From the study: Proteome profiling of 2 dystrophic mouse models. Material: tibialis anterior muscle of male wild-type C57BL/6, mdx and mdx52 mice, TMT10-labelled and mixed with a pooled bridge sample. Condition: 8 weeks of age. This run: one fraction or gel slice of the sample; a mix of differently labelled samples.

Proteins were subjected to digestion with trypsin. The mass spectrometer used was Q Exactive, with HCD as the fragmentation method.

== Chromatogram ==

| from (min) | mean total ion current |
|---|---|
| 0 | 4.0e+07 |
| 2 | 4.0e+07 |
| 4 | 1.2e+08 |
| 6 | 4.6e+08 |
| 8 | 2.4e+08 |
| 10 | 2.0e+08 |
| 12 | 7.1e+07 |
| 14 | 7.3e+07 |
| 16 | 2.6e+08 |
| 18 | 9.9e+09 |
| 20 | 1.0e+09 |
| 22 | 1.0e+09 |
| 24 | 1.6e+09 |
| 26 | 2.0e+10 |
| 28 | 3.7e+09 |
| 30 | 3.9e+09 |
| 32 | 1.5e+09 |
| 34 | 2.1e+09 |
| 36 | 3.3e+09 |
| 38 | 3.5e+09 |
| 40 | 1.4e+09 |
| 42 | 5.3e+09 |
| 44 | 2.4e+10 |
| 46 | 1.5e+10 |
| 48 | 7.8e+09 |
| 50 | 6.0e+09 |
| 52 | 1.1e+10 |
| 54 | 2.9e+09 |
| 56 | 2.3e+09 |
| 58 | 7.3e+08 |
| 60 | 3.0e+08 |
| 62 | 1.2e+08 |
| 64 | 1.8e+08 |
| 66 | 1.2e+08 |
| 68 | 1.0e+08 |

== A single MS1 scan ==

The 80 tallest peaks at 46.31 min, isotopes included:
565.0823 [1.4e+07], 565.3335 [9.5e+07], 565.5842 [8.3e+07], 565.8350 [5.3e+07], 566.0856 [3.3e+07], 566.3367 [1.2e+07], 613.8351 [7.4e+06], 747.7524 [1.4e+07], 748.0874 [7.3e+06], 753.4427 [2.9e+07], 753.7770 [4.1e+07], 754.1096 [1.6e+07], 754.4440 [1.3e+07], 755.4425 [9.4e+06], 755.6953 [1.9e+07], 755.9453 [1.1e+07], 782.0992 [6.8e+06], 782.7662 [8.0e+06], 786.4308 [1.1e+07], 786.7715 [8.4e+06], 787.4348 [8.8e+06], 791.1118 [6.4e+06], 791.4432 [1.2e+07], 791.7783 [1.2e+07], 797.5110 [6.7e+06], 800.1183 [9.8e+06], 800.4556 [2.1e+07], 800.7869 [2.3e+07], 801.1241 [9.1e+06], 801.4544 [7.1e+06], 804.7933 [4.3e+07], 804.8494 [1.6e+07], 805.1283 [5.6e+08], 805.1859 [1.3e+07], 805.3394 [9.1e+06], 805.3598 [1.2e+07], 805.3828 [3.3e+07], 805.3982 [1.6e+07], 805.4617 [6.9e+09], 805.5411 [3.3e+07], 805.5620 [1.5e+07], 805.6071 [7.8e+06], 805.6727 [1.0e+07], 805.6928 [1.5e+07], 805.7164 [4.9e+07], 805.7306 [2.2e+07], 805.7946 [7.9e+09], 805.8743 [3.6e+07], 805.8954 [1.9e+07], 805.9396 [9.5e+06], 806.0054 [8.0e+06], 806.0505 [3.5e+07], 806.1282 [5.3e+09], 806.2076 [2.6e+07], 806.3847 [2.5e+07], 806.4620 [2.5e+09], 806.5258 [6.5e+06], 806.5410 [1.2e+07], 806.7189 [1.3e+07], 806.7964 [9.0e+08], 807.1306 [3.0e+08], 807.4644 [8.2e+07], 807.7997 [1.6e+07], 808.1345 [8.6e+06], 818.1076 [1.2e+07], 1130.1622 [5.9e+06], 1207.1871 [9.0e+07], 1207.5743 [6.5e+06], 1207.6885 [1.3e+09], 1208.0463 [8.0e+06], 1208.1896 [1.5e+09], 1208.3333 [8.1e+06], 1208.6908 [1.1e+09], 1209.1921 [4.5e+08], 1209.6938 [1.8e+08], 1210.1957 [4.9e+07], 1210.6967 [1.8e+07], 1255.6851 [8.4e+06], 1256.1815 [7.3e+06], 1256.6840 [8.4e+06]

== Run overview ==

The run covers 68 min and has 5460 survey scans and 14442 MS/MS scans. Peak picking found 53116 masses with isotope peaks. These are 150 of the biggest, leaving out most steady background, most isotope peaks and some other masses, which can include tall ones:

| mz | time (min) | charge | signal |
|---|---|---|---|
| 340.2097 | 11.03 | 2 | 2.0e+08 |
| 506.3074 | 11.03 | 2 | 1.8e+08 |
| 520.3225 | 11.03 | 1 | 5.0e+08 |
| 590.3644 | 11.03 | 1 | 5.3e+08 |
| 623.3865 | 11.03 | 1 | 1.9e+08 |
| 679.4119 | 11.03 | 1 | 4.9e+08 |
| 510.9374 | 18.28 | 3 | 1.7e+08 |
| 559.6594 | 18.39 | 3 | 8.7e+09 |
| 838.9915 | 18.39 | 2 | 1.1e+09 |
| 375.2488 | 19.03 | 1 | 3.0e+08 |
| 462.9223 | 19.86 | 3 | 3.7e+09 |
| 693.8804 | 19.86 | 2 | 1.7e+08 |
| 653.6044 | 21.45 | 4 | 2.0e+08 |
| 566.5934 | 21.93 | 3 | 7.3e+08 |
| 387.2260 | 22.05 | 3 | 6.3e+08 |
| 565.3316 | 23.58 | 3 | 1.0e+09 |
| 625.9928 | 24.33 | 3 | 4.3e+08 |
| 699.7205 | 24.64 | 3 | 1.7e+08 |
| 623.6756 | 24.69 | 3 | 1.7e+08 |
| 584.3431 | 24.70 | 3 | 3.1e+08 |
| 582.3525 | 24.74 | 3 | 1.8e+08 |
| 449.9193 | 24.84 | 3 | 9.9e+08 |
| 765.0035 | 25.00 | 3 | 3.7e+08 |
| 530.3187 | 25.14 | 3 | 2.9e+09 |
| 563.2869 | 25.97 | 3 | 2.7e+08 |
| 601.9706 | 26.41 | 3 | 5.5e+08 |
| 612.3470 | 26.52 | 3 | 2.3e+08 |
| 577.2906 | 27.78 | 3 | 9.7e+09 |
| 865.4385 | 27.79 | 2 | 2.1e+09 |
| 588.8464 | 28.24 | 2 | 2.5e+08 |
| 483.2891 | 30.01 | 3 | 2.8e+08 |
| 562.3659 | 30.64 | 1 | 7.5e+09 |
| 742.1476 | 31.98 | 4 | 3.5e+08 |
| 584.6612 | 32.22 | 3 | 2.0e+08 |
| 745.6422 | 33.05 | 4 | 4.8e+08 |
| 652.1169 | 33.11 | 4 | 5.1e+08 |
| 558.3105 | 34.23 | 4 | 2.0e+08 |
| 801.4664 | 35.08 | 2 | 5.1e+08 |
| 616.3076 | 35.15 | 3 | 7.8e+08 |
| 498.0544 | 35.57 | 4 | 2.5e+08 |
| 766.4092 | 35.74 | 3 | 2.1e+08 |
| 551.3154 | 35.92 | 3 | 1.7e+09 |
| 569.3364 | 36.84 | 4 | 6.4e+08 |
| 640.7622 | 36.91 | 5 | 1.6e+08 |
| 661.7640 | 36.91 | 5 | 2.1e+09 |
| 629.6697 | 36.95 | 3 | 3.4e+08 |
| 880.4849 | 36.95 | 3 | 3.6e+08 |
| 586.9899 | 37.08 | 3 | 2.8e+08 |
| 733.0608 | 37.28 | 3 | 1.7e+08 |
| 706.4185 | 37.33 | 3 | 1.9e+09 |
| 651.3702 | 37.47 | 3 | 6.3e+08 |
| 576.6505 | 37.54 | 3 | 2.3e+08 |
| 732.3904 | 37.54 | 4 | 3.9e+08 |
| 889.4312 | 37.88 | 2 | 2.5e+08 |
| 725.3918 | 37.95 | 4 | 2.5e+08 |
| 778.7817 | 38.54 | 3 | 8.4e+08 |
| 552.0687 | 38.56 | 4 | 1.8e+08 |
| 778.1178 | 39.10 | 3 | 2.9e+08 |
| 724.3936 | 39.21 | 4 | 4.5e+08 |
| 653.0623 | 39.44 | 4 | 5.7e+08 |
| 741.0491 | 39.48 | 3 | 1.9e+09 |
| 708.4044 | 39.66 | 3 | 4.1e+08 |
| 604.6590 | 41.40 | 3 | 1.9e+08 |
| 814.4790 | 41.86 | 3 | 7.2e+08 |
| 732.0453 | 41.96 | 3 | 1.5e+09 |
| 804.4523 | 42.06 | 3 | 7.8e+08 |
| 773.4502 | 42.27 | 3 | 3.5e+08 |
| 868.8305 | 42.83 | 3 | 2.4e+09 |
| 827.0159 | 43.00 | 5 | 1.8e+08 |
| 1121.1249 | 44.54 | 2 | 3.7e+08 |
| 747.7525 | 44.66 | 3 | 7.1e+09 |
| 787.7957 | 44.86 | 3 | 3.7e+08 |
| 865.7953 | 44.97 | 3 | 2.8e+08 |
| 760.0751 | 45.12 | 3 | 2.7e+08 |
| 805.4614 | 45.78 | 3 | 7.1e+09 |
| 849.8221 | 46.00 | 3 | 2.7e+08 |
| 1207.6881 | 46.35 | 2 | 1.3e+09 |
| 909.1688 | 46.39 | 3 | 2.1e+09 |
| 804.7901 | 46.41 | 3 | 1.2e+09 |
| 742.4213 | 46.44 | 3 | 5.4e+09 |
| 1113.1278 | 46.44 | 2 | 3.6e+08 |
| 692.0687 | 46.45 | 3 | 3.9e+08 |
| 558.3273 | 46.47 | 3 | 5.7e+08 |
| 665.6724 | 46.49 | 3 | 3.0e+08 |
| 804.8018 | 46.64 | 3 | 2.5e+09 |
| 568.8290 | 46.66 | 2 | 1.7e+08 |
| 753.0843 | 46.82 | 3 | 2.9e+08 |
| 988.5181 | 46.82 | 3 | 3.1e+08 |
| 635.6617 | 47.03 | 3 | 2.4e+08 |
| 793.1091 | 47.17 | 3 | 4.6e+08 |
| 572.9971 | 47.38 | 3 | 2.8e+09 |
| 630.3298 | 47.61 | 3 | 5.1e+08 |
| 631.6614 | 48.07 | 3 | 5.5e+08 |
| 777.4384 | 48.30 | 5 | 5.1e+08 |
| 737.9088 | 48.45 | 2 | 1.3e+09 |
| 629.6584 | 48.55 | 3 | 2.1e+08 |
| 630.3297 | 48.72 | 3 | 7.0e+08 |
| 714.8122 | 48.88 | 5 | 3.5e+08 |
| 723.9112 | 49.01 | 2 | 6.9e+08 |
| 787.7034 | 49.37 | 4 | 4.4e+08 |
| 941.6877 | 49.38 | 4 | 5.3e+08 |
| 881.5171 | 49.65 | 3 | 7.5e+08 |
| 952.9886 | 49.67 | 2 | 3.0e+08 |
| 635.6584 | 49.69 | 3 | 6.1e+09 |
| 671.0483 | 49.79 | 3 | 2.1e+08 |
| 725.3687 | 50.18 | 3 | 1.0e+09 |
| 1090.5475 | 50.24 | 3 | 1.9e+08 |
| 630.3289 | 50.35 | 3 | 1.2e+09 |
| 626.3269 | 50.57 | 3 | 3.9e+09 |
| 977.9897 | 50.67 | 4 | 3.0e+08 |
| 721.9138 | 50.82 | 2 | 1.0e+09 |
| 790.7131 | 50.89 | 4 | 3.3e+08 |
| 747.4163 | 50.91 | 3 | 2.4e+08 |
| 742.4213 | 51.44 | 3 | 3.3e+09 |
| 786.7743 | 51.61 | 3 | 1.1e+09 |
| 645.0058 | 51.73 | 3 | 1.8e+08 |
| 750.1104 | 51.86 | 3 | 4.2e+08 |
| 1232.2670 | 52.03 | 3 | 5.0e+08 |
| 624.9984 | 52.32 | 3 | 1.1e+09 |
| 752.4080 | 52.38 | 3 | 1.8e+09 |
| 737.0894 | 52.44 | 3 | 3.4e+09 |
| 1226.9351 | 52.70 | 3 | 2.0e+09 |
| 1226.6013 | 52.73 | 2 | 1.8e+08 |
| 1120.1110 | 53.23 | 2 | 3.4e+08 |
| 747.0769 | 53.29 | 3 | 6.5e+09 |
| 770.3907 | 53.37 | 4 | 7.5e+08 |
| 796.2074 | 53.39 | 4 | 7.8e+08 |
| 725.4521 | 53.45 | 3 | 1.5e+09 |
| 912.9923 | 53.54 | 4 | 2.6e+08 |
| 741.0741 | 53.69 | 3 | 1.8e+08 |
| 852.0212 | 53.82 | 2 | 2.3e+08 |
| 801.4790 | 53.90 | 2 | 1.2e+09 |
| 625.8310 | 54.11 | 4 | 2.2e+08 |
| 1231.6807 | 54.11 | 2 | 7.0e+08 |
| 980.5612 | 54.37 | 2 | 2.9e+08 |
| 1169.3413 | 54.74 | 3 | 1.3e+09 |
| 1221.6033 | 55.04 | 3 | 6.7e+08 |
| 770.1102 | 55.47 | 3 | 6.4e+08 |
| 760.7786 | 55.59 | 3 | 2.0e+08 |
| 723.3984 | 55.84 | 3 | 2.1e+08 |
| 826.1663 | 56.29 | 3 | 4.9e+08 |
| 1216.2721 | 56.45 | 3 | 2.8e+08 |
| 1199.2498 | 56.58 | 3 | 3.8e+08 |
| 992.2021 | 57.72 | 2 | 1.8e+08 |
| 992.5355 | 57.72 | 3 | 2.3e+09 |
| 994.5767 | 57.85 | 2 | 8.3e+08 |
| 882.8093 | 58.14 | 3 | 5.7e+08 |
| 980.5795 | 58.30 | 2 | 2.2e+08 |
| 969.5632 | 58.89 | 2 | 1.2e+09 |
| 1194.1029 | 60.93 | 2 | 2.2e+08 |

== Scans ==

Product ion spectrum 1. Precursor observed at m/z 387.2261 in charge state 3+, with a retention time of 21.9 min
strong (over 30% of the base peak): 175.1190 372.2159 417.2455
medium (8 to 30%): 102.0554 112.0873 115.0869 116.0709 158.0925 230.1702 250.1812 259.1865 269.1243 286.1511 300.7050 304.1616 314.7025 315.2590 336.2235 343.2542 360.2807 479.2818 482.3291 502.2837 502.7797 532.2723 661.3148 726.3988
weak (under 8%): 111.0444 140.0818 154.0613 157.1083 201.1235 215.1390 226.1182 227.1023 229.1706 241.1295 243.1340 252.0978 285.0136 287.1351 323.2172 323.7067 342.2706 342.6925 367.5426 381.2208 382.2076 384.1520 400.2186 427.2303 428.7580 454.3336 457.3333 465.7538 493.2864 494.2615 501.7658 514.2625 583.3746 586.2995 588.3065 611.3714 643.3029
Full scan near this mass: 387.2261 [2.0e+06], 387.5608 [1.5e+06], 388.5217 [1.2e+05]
Assignment: (tmt)-LREDLER 0.99
Source protein: Small ribosomal subunit protein uS13 (Rps18, P62270)
Peak labels: 102.0554 imm. E, 112.0873 imm. R-NH3, 157.1083 y1-H2O, 158.0925 y1-NH3, 175.1190 y1, 215.1390 internal LE-CO, 230.1702 cleaved tag, 243.1340 internal LE, 250.1812 b2^2, 286.1511 y2-H2O, 287.1351 y2-NH3, 304.1616 y2, 314.7025 b3^2, 315.2590 a1, 343.2542 b1, 372.2159 b4^2, 381.2208 prec-H2O^3, 400.2186 y3-NH3, 417.2455 y3, 428.7580 b5^2, 482.3291 b2-NH3, 514.2625 y4-H2O, 532.2723 y4, 611.3714 b3-NH3, 643.3029 y5-H2O, 661.3148 y5, 726.3988 b4-NH3

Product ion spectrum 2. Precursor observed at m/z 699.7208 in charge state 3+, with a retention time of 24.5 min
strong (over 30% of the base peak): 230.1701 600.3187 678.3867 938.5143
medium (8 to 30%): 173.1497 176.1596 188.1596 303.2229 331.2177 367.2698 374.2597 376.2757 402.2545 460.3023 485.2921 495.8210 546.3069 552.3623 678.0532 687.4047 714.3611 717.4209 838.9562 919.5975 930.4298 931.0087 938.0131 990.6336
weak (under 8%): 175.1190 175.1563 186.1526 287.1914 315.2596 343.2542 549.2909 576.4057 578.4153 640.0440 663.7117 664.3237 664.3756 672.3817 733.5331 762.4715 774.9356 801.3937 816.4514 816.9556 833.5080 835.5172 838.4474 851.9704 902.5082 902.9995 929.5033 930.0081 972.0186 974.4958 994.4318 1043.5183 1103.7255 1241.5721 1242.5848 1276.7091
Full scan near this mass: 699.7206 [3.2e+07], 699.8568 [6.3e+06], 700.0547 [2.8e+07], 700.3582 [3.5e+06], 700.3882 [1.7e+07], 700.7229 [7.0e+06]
Assignment: (tmt)-TAM(ox)DNSEIAGEK(tmt)K(tmt) 0.99
Source protein: MICOS complex subunit Mic60 (Immt, Q8CAQ8)
Peak labels: 230.1701 cleaved tag, 303.2229 a1, 331.2177 b1, 367.2698 y2^2, 374.2597 a2, 376.2757 y1, 402.2545 b2, 460.3023 y4^2, 485.2921 b3-CH4SO, 495.8210 y5^2, 549.2909 b3, 552.3623 y6^2, 600.3187 b4-CH4SO, 664.3237 b4, 678.3867 prec-CH4SO^3, 714.3611 b5-CH4SO, 717.4209 y9^2, 733.5331 y2, 774.9356 y10^2, 801.3937 b6-CH4SO, 919.5975 y4, 930.4298 b7-CH4SO, 990.6336 y5, 994.4318 b7, 1043.5183 b8-CH4SO, 1103.7255 y6

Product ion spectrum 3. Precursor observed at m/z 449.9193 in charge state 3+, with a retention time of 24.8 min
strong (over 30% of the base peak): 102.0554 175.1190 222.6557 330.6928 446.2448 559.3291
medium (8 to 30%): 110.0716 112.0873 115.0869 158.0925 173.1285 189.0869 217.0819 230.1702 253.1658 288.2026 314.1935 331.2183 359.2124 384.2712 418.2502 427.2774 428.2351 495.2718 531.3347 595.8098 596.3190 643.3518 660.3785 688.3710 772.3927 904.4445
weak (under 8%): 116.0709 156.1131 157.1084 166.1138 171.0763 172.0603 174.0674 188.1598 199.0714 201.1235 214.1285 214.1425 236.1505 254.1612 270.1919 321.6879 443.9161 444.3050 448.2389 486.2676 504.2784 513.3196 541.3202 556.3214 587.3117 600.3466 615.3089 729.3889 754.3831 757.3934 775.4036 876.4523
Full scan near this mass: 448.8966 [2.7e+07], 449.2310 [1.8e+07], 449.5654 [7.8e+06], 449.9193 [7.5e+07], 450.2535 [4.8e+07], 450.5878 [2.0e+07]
Assignment: (tmt)-ESIESEIRR 0.99
Source protein: Transitional endoplasmic reticulum ATPase (Vcp, Q01853)
Peak labels: 102.0554 imm. E, 112.0873 imm. R-NH3, 157.1084 y1-H2O, 158.0925 y1-NH3, 166.1138 y2^2, 173.1285 internal SI-CO, 175.1190 y1, 189.0869 internal ES-CO, 199.0714 internal ES-H2O, 201.1235 internal SI, 214.1425 y3-NH3^2, 217.0819 internal ES, 222.6557 y3^2, 230.1702 cleaved tag, 270.1919 internal IR, 314.1935 y2-NH3, 321.6879 y5-H2O^2, 330.6928 y5^2, 331.2183 y2, 359.2124 b1, 418.2502 a2, 427.2774 y3-NH3, 428.2351 b2-H2O, 443.9161 prec-H2O^3, 444.3050 y3, 446.2448 b2, 486.2676 y8-H2O^2, 495.2718 y8^2, 531.3347 a3, 541.3202 b3-H2O, 556.3214 y4-NH3, 559.3291 b3, 643.3518 y5-NH3, 660.3785 y5, 688.3710 b4, 757.3934 b5-H2O, 772.3927 y6-NH3, 775.4036 b5, 876.4523 a6, 904.4445 b6

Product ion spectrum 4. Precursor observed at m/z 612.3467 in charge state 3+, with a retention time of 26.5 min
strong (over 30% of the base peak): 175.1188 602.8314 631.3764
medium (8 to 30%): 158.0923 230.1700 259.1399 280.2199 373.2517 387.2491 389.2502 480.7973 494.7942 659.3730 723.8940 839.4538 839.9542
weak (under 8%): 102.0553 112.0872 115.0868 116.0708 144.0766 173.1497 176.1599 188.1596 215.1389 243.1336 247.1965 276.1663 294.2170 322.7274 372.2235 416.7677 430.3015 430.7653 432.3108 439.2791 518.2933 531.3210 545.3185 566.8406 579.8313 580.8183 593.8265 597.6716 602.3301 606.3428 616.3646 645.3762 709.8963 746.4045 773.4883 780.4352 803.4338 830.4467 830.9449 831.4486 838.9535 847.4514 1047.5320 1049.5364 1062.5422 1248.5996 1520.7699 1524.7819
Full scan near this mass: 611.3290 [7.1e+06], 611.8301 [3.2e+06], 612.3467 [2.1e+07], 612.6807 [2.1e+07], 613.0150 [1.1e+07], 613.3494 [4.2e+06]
Assignment: (tmt)-K(tmt)GESQTDIEITR 0.99
Source protein: T-complex protein 1 subunit gamma (Cct3, P80318)
Peak labels: 102.0553 imm. E, 112.0872 imm. R-NH3, 158.0923 y1-NH3, 175.1188 y1, 215.1389 internal IT, 230.1700 cleaved tag, 243.1336 internal IE, 259.1399 y2-NH3, 276.1663 y2, 294.2170 b1^2, 322.7274 b2^2, 372.2235 y3-NH3, 387.2491 b3^2, 389.2502 y3, 430.7653 b4^2, 494.7942 b5^2, 518.2933 y4, 545.3185 b6^2, 593.8265 b7-H2O^2, 602.8314 b7^2, 606.3428 prec-H2O^3, 631.3764 y5, 659.3730 b8^2, 723.8940 b9^2, 746.4045 y6, 773.4883 b3, 780.4352 b10^2, 847.4514 y7, 1062.5422 y9, 1248.5996 y11

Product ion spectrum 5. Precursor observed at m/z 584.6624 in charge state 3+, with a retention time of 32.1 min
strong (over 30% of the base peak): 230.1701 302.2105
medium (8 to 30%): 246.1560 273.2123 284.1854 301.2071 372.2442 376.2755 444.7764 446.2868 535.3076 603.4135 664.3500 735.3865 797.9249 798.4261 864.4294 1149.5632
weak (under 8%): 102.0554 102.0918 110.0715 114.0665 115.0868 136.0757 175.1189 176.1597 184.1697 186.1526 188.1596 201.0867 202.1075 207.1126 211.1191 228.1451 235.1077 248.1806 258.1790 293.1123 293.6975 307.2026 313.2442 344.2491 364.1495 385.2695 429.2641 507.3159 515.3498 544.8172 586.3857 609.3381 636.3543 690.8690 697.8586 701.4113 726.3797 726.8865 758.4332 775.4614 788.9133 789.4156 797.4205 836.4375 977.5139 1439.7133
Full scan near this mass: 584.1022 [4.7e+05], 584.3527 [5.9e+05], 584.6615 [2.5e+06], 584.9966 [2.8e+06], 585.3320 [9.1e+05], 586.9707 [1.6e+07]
Assignment: (tmt)-AAYEAELGDARK(tmt) 0.99
Source protein: Prelamin-A/C (Lmna, P48678)
Peak labels: 102.0554 imm. E, 136.0757 imm. Y, 201.0867 internal EA, 207.1126 internal AY-CO, 228.1451 internal AR, 230.1701 cleaved tag, 235.1077 internal AY, 258.1790 y2-NH3^2, 273.2123 a1, 293.1123 internal YE, 293.6975 y3-NH3^2, 301.2071 b1, 302.2105 y3^2, 344.2491 a2, 364.1495 internal AYE, 372.2442 b2, 376.2755 y1, 444.7764 y6^2, 507.3159 a3, 515.3498 y2-NH3, 535.3076 b3, 544.8172 y8^2, 586.3857 y3-NH3, 603.4135 y3, 609.3381 y9^2, 636.3543 a4, 664.3500 b4, 690.8690 y10^2, 701.4113 y4-NH3, 735.3865 b5, 758.4332 y5-NH3, 775.4614 y5, 836.4375 a6, 864.4294 b6, 977.5139 b7, 1149.5632 b9

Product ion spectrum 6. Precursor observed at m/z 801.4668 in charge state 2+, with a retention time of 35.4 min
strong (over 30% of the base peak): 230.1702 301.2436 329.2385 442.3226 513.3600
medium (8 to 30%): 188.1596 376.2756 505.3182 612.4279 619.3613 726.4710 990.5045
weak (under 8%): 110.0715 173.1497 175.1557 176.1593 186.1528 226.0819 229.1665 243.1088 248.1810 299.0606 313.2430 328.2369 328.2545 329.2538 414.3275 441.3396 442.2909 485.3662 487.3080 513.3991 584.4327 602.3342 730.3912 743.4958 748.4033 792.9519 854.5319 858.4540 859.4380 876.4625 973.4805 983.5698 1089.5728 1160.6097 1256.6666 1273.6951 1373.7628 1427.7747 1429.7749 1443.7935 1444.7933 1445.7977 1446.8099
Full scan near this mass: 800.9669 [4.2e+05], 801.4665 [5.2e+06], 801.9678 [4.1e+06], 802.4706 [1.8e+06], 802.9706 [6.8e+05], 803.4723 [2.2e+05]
Assignment: (tmt)-VLAVNQENEK(tmt) 0.99
Source protein: Alpha-actinin-3 (Actn3, O88990)
Peak labels: 230.1702 cleaved tag, 243.1088 internal NQ, 301.2436 a1, 329.2385 b1, 376.2756 y1, 414.3275 a2, 442.3226 b2, 485.3662 a3, 487.3080 y2-H2O, 505.3182 y2, 513.3600 b3, 584.4327 a4, 602.3342 y3-NH3, 612.4279 b4, 619.3613 y3, 726.4710 b5, 730.3912 y4-H2O, 748.4033 y4, 792.9519 prec-NH3^2, 854.5319 b6, 858.4540 y5-H2O, 859.4380 y5-NH3, 876.4625 y5, 973.4805 y6-NH3, 983.5698 b7, 990.5045 y6, 1089.5728 y7, 1160.6097 y8, 1256.6666 y9-NH3, 1273.6951 y9

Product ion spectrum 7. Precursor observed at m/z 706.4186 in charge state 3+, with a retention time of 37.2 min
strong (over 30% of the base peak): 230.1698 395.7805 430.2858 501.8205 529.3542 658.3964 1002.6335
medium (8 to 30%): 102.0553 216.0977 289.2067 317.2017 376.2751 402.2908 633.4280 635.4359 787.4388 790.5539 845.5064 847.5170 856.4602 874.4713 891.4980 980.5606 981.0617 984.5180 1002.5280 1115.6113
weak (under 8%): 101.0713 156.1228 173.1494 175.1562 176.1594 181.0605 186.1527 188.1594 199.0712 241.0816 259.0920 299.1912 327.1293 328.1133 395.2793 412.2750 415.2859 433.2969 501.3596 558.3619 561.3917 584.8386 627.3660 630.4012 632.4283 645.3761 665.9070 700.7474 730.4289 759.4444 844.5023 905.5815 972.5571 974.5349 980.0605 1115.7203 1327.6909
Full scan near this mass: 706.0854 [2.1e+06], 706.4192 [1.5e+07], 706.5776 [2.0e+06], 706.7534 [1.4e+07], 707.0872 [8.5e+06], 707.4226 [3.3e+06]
Assignment: (tmt)-SLVEESQLPDGK(tmt)K(tmt) 0.99
Source protein: Titin (Ttn, A2ASS6)
Peak labels: 101.0713 imm. Q, 102.0553 imm. E, 216.0977 internal SQ, 230.1698 cleaved tag, 241.0816 internal EE-H2O, 259.0920 internal EE, 289.2067 a1, 317.2017 b1, 376.2751 y1, 395.7805 y3^2, 402.2908 a2, 412.2750 b2-H2O, 415.2859 internal GK(tmt), 430.2858 b2, 501.3596 a3, 501.8205 y5^2, 529.3542 b3, 558.3619 y6^2, 627.3660 internal PDGK(tmt), 630.4012 a4, 658.3964 b4, 665.9070 y8^2, 700.7474 prec-NH3^3, 730.4289 y9^2, 759.4444 a5, 787.4388 b5, 790.5539 y3, 856.4602 b6-H2O, 874.4713 b6, 905.5815 y4, 974.5349 a7, 984.5180 b7-H2O, 1002.5280 b7, 1002.6335 y5, 1115.6113 b8, 1115.7203 y6, 1327.6909 b10

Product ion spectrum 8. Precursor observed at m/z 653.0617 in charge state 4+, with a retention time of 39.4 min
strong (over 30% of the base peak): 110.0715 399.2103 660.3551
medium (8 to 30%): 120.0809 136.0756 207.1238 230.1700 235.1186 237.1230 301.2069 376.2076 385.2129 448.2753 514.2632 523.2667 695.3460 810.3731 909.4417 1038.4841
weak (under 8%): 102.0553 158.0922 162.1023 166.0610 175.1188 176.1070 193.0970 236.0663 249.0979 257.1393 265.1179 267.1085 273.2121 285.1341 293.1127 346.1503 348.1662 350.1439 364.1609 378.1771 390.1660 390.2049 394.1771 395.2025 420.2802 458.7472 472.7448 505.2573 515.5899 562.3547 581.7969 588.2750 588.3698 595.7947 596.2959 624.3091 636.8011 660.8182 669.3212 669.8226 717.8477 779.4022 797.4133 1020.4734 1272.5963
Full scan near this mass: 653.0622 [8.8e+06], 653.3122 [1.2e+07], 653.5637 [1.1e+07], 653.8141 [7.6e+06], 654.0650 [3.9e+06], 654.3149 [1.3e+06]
Assignment: (tmt)-AFPDHFTYEPHEVDATQGYR 0.99
Source protein: Glycogen [starch] synthase, muscle (Gys1, Q9Z1E4)
Peak labels: 102.0553 imm. E, 110.0715 imm. H, 120.0809 imm. F, 136.0756 imm. Y, 158.0922 y1-NH3, 175.1188 y1, 207.1238 internal PH-CO, 230.1700 cleaved tag, 235.1186 internal PH, 237.1230 internal TY-CO, 249.0979 internal HE-H2O, 257.1393 internal HF-CO, 265.1179 internal TY, 267.1085 internal HE, 273.2121 a1, 285.1341 internal HF, 293.1127 internal YE, 301.2069 b1, 346.1503 internal EPH-H2O, 350.1439 internal PDH, 364.1609 internal EPH, 378.1771 y3-NH3, 390.1660 internal YEP, 390.2049 b5-H2O^2, 395.2025 y3, 399.2103 b5^2, 420.2802 a2, 448.2753 b2, 472.7448 b6^2, 514.2632 b7-H2O^2, 523.2667 y4, 588.2750 y10^2, 595.7947 b8-H2O^2, 596.2959 b8-H2O^2 M+1, 624.3091 y5, 636.8011 y11^2, 660.3551 b4, 669.3212 b9^2, 669.8226 b9^2 M+1, 695.3460 y6, 717.8477 b10^2, 779.4022 b5-H2O, 797.4133 b5, 810.3731 y7, 909.4417 y8, 1020.4734 y9-H2O, 1038.4841 y9, 1272.5963 y11

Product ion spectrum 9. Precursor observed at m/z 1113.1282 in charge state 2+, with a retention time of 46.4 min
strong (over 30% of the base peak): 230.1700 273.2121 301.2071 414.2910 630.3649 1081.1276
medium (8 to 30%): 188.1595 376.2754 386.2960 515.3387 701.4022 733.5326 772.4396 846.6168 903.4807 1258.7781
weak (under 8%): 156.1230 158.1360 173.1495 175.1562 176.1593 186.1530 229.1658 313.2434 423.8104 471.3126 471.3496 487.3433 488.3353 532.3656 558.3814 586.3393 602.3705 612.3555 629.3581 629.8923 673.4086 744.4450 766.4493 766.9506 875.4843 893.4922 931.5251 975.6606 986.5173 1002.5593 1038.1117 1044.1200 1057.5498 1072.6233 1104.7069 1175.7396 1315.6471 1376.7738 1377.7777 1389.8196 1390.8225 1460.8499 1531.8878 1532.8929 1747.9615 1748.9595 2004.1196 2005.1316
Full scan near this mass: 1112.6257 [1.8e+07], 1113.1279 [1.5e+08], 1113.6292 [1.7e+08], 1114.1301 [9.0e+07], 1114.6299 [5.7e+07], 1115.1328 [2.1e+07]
Assignment: (tmt)-AITDAAMM(ox)AEELK(tmt)K(tmt) 0.95
Source protein: Myosin-4 (Myh4, Q5SX39) (or a close relative)
Peak labels: 230.1700 cleaved tag, 273.2121 a1, 301.2071 b1, 376.2754 y1, 386.2960 a2, 414.2910 b2, 471.3496 internal LK(tmt), 487.3433 a3, 515.3387 b3, 602.3705 a4, 612.3555 b4-H2O, 630.3649 b4, 673.4086 a5, 701.4022 b5, 733.5326 y2, 744.4450 a6, 772.4396 b6, 846.6168 y3, 875.4843 a7, 903.4807 b7, 975.6606 y4, 986.5173 b8-CH4SO, 1057.5498 b9-CH4SO, 1081.1276 prec-CH4SO^2, 1104.7069 y5, 1175.7396 y6, 1258.7781 y7-CH4SO, 1315.6471 b11-CH4SO, 1389.8196 y8-CH4SO, 1390.8225 y8-CH4SO M+1, 1460.8499 y9-CH4SO, 1531.8878 y10-CH4SO, 1532.8929 y10-CH4SO M+1, 1747.9615 y12-CH4SO, 1748.9595 y12-CH4SO M+1

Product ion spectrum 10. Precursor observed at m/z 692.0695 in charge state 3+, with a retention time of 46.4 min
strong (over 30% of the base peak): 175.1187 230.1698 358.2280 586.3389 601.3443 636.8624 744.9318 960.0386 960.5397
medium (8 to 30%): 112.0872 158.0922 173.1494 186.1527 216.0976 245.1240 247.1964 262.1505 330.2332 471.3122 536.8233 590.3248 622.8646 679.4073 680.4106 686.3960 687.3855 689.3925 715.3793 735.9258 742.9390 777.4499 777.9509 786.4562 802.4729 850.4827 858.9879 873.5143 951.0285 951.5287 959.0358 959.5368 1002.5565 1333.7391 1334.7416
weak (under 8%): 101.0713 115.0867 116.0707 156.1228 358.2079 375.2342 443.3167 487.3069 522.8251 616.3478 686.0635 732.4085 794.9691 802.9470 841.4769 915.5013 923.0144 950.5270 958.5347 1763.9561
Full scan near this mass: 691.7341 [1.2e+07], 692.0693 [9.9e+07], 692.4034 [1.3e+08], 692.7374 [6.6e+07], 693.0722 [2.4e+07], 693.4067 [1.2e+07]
Assignment: (tmt)-QLDEK(tmt)EALVSQLSR 0.99
Source protein: Myosin-2 (Myh2, G3UW82)
Peak labels: 101.0713 imm. Q, 112.0872 imm. R-NH3, 158.0922 y1-NH3, 175.1187 y1, 216.0976 internal SQ, 230.1698 cleaved tag, 245.1240 y2-NH3, 262.1505 y2, 330.2332 a1, 358.2079 y3-NH3, 358.2280 b1, 375.2342 y3, 443.3167 a2, 471.3122 b2, 487.3069 internal EK(tmt), 536.8233 b5^2, 586.3389 b3, 590.3248 y5, 601.3443 b6^2, 616.3478 internal EK(tmt)E, 636.8624 b7^2, 680.4106 y10^2, 686.0635 prec-H2O^3, 686.3960 prec-NH3^3, 687.3855 a4, 689.3925 y6, 715.3793 b4, 735.9258 y11-H2O^2, 742.9390 b9^2, 744.9318 y11^2, 777.4499 b10-H2O^2, 777.9509 b10-H2O^2 M+1, 786.4562 b10^2, 802.4729 y7, 841.4769 b11-H2O^2, 850.4827 b11^2, 858.9879 y13^2, 873.5143 y8, 1002.5565 y9

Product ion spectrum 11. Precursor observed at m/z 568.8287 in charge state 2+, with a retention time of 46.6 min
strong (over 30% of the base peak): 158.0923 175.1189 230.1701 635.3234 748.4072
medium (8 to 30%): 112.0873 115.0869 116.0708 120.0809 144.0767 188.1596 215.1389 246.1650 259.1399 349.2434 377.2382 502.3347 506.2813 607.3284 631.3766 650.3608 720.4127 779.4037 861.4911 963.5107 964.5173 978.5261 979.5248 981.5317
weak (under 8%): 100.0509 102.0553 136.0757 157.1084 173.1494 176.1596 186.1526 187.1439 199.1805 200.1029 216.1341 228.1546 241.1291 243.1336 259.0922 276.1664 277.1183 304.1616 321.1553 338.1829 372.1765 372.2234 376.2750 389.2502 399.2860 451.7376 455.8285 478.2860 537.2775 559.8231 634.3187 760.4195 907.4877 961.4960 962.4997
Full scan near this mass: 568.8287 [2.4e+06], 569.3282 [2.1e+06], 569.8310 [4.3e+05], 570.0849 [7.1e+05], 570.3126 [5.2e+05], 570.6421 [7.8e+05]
Assignment: (tmt)-FEEILTR 0.99
Source protein: Creatine kinase M-type (Ckm, P07310)
Peak labels: 102.0553 imm. E, 112.0873 imm. R-NH3, 120.0809 imm. F, 157.1084 y1-H2O, 158.0923 y1-NH3, 175.1189 y1, 187.1439 internal LT-CO, 215.1389 internal LT, 230.1701 cleaved tag, 243.1336 internal EI, 259.0922 internal EE, 259.1399 y2-NH3, 276.1664 y2, 349.2434 a1, 372.1765 internal EEI, 372.2234 y3-NH3, 377.2382 b1, 389.2502 y3, 478.2860 a2, 502.3347 y4, 506.2813 b2, 559.8231 prec-H2O^2, 607.3284 a3, 631.3766 y5, 635.3234 b3, 720.4127 a4, 748.4072 b4, 760.4195 y6, 861.4911 b5

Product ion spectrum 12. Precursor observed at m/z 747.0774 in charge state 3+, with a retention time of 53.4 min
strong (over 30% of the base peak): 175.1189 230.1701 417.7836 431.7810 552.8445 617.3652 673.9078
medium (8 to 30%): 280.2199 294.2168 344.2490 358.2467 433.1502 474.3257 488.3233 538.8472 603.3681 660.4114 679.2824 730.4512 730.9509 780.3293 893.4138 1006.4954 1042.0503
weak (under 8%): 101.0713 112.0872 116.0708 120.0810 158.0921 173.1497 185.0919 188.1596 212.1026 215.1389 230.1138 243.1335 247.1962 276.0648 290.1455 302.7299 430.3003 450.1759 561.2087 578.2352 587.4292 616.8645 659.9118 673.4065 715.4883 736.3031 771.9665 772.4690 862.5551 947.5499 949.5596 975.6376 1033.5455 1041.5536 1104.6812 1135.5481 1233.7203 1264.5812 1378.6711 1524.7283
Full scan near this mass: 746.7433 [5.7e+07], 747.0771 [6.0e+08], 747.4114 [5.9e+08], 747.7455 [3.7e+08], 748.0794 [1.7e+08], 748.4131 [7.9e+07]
Assignment: (tmt)-K(tmt)QFLEELLTTQC(cam)DR 0.99
Source protein: Myosin regulatory light chain 11 (Myl11, P97457)
Peak labels: 101.0713 imm. Q, 112.0872 imm. R-NH3, 120.0810 imm. F, 158.0921 y1-NH3, 175.1189 y1, 212.1026 internal TQ-H2O, 215.1389 internal LT, 230.1138 internal TQ, 230.1701 cleaved tag, 243.1335 internal LE, 276.0648 internal C(cam)D, 290.1455 y2, 294.2168 b1^2, 358.2467 b2^2, 431.7810 b3^2, 433.1502 y3-NH3, 450.1759 y3, 488.3233 b4^2, 552.8445 b5^2, 561.2087 y4-NH3, 578.2352 y4, 587.4292 b1, 617.3652 b6^2, 673.9078 b7^2, 679.2824 y5, 715.4883 b2, 730.4512 b8^2, 730.9509 b8^2 M+1, 771.9665 b9-H2O^2, 772.4690 b9-H2O^2 M+1, 780.3293 y6, 862.5551 b3, 893.4138 y7, 975.6376 b4, 1006.4954 y8, 1104.6812 b5, 1135.5481 y9, 1233.7203 b6, 1264.5812 y10, 1524.7283 y12

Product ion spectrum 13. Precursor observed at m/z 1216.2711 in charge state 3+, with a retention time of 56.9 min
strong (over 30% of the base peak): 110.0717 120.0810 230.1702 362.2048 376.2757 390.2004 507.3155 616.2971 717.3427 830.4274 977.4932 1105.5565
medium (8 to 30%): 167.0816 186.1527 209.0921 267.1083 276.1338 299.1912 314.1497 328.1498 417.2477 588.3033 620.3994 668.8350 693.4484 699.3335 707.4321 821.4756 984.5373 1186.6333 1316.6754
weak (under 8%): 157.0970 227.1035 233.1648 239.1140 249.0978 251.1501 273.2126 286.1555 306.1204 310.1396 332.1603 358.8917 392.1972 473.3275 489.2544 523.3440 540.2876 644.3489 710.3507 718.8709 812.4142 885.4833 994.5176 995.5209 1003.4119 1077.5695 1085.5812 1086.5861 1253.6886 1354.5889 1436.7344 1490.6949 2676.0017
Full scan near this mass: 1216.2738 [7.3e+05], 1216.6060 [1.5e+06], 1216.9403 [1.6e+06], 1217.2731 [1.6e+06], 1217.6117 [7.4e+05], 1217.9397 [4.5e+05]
Assignment: (tmt)-C(cam)PETLFQPSFIGMESAGIHETTYNSIMK(tmt) 0.99
Source protein: Actin, alpha skeletal muscle (Acta1, P68134) (or a close relative)
Peak labels: 110.0717 imm. H, 120.0810 imm. F, 209.0921 internal PE-H2O, 227.1035 internal PE, 230.1702 cleaved tag, 239.1140 internal HE-CO, 249.0978 internal HE-H2O, 251.1501 internal IH, 267.1083 internal HE, 276.1338 internal FQ, 310.1396 internal PET-H2O, 314.1497 internal PSF-H2O, 328.1498 internal PET, 332.1603 internal PSF, 362.2048 a1, 376.2757 y1, 390.2004 b1, 507.3155 y2, 588.3033 a3, 616.2971 b3, 620.3994 y3, 699.3335 b4-H2O, 707.4321 y4, 717.3427 b4, 812.4142 b5-H2O, 821.4756 y5, 830.4274 b5, 977.4932 b6, 984.5373 y6, 1085.5812 y7, 1086.5861 y7 M+1, 1105.5565 b7, 1186.6333 y8

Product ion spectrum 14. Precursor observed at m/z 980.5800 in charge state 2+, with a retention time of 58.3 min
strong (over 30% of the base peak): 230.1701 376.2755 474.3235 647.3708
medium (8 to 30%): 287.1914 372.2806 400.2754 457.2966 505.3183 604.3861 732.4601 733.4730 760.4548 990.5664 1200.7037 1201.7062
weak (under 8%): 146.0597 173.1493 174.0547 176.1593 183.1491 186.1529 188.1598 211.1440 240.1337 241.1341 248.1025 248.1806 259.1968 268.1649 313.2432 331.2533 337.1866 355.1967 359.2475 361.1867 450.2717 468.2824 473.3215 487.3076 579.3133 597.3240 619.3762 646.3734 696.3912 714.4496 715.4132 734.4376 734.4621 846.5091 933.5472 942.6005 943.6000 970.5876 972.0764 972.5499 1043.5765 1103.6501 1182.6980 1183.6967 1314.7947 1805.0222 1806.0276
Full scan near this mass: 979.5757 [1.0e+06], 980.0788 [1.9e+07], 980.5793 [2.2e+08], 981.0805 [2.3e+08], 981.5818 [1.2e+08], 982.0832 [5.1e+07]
Assignment: (tmt)-GIGW(kyn)IPIGSLEVEK(tmt) 0.90
Source protein: Nebulin (Neb, A0A571BF58)
Peak labels: 183.1491 internal IP-CO, 211.1440 internal IP, 230.1701 cleaved tag, 248.1025 internal GW(kyn), 259.1968 a1, 268.1649 internal PIG, 287.1914 b1, 355.1967 internal PIGS, 359.2475 y1-NH3, 361.1867 internal IGW(kyn), 372.2806 a2, 376.2755 y1, 400.2754 b2, 457.2966 b3, 468.2824 internal PIGSL, 487.3076 y2-H2O, 505.3183 y2, 597.3240 internal PIGSLE, 604.3861 y3, 619.3762 a4, 647.3708 b4, 715.4132 y4-H2O, 732.4601 a5, 760.4548 b5, 846.5091 y5, 933.5472 y6, 942.6005 a7, 970.5876 b7, 972.5499 y7-H2O, 990.5664 y7, 1103.6501 y8, 1182.6980 y9-H2O, 1183.6967 y9-H2O M+1, 1200.7037 y9, 1201.7062 y9 M+1

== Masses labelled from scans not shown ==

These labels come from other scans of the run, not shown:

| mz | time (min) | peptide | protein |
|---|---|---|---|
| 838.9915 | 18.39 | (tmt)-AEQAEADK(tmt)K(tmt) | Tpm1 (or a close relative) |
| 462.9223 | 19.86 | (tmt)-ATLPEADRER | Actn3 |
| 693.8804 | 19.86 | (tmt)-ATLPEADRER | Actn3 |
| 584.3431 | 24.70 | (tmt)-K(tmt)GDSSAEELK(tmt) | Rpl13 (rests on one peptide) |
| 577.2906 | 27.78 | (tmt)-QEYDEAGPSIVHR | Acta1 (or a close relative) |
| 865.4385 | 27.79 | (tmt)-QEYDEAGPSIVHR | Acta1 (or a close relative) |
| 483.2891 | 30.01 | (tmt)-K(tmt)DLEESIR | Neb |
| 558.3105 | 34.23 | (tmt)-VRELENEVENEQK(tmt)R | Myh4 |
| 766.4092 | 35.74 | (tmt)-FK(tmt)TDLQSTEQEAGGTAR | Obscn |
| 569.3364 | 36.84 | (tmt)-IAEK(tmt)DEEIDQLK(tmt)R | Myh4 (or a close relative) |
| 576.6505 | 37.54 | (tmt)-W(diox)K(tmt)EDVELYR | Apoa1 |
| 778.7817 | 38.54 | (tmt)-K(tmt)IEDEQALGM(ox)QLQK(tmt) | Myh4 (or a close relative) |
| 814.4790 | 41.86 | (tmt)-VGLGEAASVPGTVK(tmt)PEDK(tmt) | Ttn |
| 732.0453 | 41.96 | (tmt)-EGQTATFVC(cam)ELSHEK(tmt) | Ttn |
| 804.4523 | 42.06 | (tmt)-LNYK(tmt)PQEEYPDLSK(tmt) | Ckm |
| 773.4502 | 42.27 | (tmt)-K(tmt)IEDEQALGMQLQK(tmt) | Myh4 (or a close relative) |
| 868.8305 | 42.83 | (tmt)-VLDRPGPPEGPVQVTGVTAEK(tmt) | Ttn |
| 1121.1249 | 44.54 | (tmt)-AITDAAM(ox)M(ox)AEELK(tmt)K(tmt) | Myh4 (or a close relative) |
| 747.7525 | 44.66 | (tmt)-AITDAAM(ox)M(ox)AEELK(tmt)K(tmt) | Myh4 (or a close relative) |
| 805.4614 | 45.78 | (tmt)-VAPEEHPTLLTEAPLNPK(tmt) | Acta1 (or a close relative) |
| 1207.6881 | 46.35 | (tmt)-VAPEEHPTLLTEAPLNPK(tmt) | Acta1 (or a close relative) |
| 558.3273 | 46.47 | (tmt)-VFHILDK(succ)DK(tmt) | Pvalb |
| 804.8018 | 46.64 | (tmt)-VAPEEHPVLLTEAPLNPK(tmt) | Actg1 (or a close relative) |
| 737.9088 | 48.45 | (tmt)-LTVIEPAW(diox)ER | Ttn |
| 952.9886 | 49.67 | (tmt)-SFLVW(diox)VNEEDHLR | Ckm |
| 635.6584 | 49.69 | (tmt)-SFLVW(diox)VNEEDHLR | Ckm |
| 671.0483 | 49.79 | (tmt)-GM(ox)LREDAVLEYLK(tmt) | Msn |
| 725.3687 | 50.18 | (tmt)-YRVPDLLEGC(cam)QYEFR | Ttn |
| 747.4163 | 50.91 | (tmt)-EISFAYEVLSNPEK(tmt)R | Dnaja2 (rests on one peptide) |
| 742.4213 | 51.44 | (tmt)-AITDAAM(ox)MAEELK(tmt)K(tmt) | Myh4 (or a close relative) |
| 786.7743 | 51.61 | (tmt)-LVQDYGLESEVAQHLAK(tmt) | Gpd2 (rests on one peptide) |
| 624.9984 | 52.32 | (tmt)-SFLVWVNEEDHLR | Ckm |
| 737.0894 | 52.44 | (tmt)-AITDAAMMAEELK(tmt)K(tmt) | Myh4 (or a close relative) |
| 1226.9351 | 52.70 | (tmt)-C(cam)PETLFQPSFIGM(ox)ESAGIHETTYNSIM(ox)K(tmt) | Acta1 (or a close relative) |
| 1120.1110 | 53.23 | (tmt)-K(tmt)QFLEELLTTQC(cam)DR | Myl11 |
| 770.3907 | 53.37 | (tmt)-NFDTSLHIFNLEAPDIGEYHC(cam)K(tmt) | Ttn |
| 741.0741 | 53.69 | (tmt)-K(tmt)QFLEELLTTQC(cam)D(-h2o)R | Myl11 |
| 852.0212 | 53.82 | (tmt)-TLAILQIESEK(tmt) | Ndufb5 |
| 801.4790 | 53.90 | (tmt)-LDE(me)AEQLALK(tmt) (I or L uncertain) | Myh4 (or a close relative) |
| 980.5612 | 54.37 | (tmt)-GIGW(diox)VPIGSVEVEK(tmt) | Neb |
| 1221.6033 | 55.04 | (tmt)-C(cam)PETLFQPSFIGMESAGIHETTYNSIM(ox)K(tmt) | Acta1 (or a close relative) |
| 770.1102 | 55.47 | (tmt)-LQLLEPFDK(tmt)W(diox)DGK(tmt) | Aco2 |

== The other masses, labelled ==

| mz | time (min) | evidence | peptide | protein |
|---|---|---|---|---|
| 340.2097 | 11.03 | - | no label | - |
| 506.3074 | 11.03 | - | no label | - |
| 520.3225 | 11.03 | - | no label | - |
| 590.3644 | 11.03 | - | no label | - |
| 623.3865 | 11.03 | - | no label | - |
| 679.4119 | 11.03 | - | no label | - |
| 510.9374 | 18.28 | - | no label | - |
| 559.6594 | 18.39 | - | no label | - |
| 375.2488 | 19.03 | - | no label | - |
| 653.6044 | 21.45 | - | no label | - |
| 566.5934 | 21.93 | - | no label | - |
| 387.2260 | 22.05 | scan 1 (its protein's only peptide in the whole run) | (tmt)-LREDLER | Rps18 (rests on one peptide) |
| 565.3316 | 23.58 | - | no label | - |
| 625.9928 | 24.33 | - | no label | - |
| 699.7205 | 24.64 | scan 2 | (tmt)-TAM(ox)DNSEIAGEK(tmt)K(tmt) | Immt |
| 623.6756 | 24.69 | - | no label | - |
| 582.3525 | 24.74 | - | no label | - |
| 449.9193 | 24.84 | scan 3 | (tmt)-ESIESEIRR | Vcp |
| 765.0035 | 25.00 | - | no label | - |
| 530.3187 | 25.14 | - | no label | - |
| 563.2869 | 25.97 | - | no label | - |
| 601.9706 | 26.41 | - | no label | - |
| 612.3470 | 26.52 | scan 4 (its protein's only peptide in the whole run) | (tmt)-K(tmt)GESQTDIEITR | Cct3 (rests on one peptide) |
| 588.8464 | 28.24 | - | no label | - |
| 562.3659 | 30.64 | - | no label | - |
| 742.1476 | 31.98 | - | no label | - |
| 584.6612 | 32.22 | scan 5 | (tmt)-AAYEAELGDARK(tmt) | Lmna |
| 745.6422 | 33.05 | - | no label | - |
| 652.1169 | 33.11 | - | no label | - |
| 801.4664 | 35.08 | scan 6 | (tmt)-VLAVNQENEK(tmt) | Actn3 |
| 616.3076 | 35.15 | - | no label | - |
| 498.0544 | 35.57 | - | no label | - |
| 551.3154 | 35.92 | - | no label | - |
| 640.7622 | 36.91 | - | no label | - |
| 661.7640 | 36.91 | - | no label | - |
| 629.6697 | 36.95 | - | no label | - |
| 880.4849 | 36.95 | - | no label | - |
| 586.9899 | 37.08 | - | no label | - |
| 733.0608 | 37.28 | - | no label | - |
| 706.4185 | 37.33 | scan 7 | (tmt)-SLVEESQLPDGK(tmt)K(tmt) | Ttn |
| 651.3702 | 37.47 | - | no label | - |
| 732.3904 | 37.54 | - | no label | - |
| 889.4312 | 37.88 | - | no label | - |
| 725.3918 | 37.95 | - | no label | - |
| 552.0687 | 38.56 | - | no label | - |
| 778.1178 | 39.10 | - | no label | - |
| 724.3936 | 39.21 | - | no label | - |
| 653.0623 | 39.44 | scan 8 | (tmt)-AFPDHFTYEPHEVDATQGYR | Gys1 |
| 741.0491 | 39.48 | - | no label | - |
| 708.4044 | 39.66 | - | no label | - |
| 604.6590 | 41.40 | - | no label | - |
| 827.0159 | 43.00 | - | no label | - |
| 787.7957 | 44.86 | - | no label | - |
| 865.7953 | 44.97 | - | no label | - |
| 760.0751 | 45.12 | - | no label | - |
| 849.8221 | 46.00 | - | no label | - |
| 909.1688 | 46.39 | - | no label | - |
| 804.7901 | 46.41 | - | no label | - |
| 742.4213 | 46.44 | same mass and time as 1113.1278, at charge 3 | (tmt)-AITDAAMM(ox)AEELK(tmt)K(tmt) | Myh4 (or a close relative) |
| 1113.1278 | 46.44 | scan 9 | (tmt)-AITDAAMM(ox)AEELK(tmt)K(tmt) | Myh4 (or a close relative) |
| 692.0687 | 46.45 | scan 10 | (tmt)-QLDEK(tmt)EALVSQLSR | Myh2 |
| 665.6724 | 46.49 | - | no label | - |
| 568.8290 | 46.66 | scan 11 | (tmt)-FEEILTR | Ckm |
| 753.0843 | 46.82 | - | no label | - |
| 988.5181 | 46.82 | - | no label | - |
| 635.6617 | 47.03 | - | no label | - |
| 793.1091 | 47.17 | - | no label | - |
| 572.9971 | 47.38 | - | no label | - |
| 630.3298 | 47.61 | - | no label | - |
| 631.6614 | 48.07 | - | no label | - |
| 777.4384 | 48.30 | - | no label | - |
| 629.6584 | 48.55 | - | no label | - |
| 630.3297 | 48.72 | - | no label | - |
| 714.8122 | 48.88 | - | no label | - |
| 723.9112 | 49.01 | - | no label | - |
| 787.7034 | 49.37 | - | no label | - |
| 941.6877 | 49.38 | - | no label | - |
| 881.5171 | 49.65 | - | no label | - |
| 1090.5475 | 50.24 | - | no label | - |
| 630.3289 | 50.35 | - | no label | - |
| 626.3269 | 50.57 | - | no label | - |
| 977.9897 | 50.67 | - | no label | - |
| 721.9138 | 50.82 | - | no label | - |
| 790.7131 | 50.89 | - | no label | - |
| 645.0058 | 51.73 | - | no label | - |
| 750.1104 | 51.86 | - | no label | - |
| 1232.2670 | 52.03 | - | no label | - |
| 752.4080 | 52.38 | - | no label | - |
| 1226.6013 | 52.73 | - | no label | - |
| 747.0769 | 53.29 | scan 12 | (tmt)-K(tmt)QFLEELLTTQC(cam)DR | Myl11 |
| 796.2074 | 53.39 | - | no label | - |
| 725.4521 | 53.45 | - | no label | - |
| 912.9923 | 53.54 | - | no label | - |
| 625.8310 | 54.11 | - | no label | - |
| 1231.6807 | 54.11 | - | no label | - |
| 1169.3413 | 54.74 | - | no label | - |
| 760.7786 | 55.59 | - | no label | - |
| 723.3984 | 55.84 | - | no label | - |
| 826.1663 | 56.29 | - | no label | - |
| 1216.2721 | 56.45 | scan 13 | (tmt)-C(cam)PETLFQPSFIGMESAGIHETTYNSIMK(tmt) | Acta1 (or a close relative) |
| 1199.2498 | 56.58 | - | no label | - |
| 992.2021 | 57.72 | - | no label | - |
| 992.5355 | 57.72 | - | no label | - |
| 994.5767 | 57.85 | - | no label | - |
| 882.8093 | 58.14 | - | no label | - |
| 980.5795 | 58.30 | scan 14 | (tmt)-GIGW(kyn)IPIGSLEVEK(tmt) | Neb |
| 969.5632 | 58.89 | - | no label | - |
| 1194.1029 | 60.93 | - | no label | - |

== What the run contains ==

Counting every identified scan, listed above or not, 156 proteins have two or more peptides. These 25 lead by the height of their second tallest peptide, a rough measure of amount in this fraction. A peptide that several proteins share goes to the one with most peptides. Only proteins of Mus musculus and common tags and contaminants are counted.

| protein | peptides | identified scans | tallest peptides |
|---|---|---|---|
| Actin, alpha skeletal muscle (Acta1, P68134) | 19 | 110 | 9.7e+09 7.1e+09 2.0e+09 |
| Titin (Ttn, A2ASS6) | 152 | 198 | 2.4e+09 1.9e+09 1.5e+09 |
| Myosin-4 (Myh4, Q5SX39) | 99 | 192 | 7.1e+09 1.2e+09 8.4e+08 |
| Creatine kinase M-type (Ckm, P07310) | 17 | 39 | 6.1e+09 7.8e+08 1.7e+08 |
| Alpha-actinin-3 (Actn3, O88990) | 23 | 37 | 3.7e+09 5.1e+08 1.9e+07 |
| Tropomyosin alpha-1 chain (Tpm1, P58771) | 25 | 87 | 1.1e+09 4.2e+08 7.0e+07 |
| Nebulin (Neb, A0A571BF58) | 48 | 77 | 2.9e+08 2.8e+08 2.2e+08 |
| Myosin regulatory light chain 11 (Myl11, P97457) | 16 | 28 | 6.5e+09 1.6e+08 6.3e+07 |
| Myosin-2 (Myh2, G3UW82) | 4 | 7 | 3.9e+08 1.6e+08 6.4e+06 |
| Tropomyosin beta chain (Tpm2, P58774) | 18 | 29 | 1.0e+08 8.8e+07 8.3e+07 |
| Collagen alpha-1(I) chain (Col1a1, P11087) | 6 | 8 | 1.4e+08 8.5e+07 2.8e+06 |
| Beta-enolase (Eno3, P21550) | 12 | 14 | 8.8e+07 6.4e+07 1.9e+07 |
| Ryanodine receptor 1 (Ryr1, E9PZQ0) | 7 | 16 | 7.4e+07 4.7e+07 2.3e+07 |
| Myosin-1 (Myh1, Q5SX40) | 33 | 51 | 1.2e+08 4.6e+07 4.3e+07 |
| Myosin light chain 1/3, skeletal muscle isoform (Myl1, P05977) | 12 | 16 | 6.1e+07 4.5e+07 1.3e+07 |
| Phosphoglycerate mutase 2 (Pgam2, O70250) | 5 | 12 | 8.2e+07 3.8e+07 1.3e+07 |
| Sarcoplasmic/endoplasmic reticulum calcium ATPase 1 (Atp2a1, Q8R429) | 19 | 23 | 1.1e+08 3.1e+07 2.4e+07 |
| Pyruvate kinase PKM (Pkm, P52480) | 10 | 12 | 6.0e+07 2.9e+07 2.8e+07 |
| Hemoglobin subunit alpha (Hba, P01942) | 2 | 3 | 6.0e+07 2.8e+07 |
| Alpha-actinin-2 (Actn2, Q9JI91) | 10 | 16 | 1.5e+08 2.7e+07 6.2e+06 |
| Actin, cytoplasmic 2 (Actg1, P63260) (or a close relative) | 4 | 14 | 2.5e+09 2.7e+07 2.5e+06 |
| L-lactate dehydrogenase A chain (Ldha, P06151) | 7 | 7 | 2.9e+07 2.5e+07 1.7e+07 |
| Myosin-binding protein C, slow-type (Mybpc1, Q6P6L5) | 9 | 10 | 3.3e+07 2.1e+07 4.8e+06 |
| Glycogen phosphorylase, muscle form (Pygm, Q9WUB3) | 16 | 18 | 2.6e+07 2.0e+07 1.4e+07 |
| Myomesin 2 (Myom2, Q14BI5) | 12 | 12 | 3.0e+07 2.0e+07 9.0e+06 |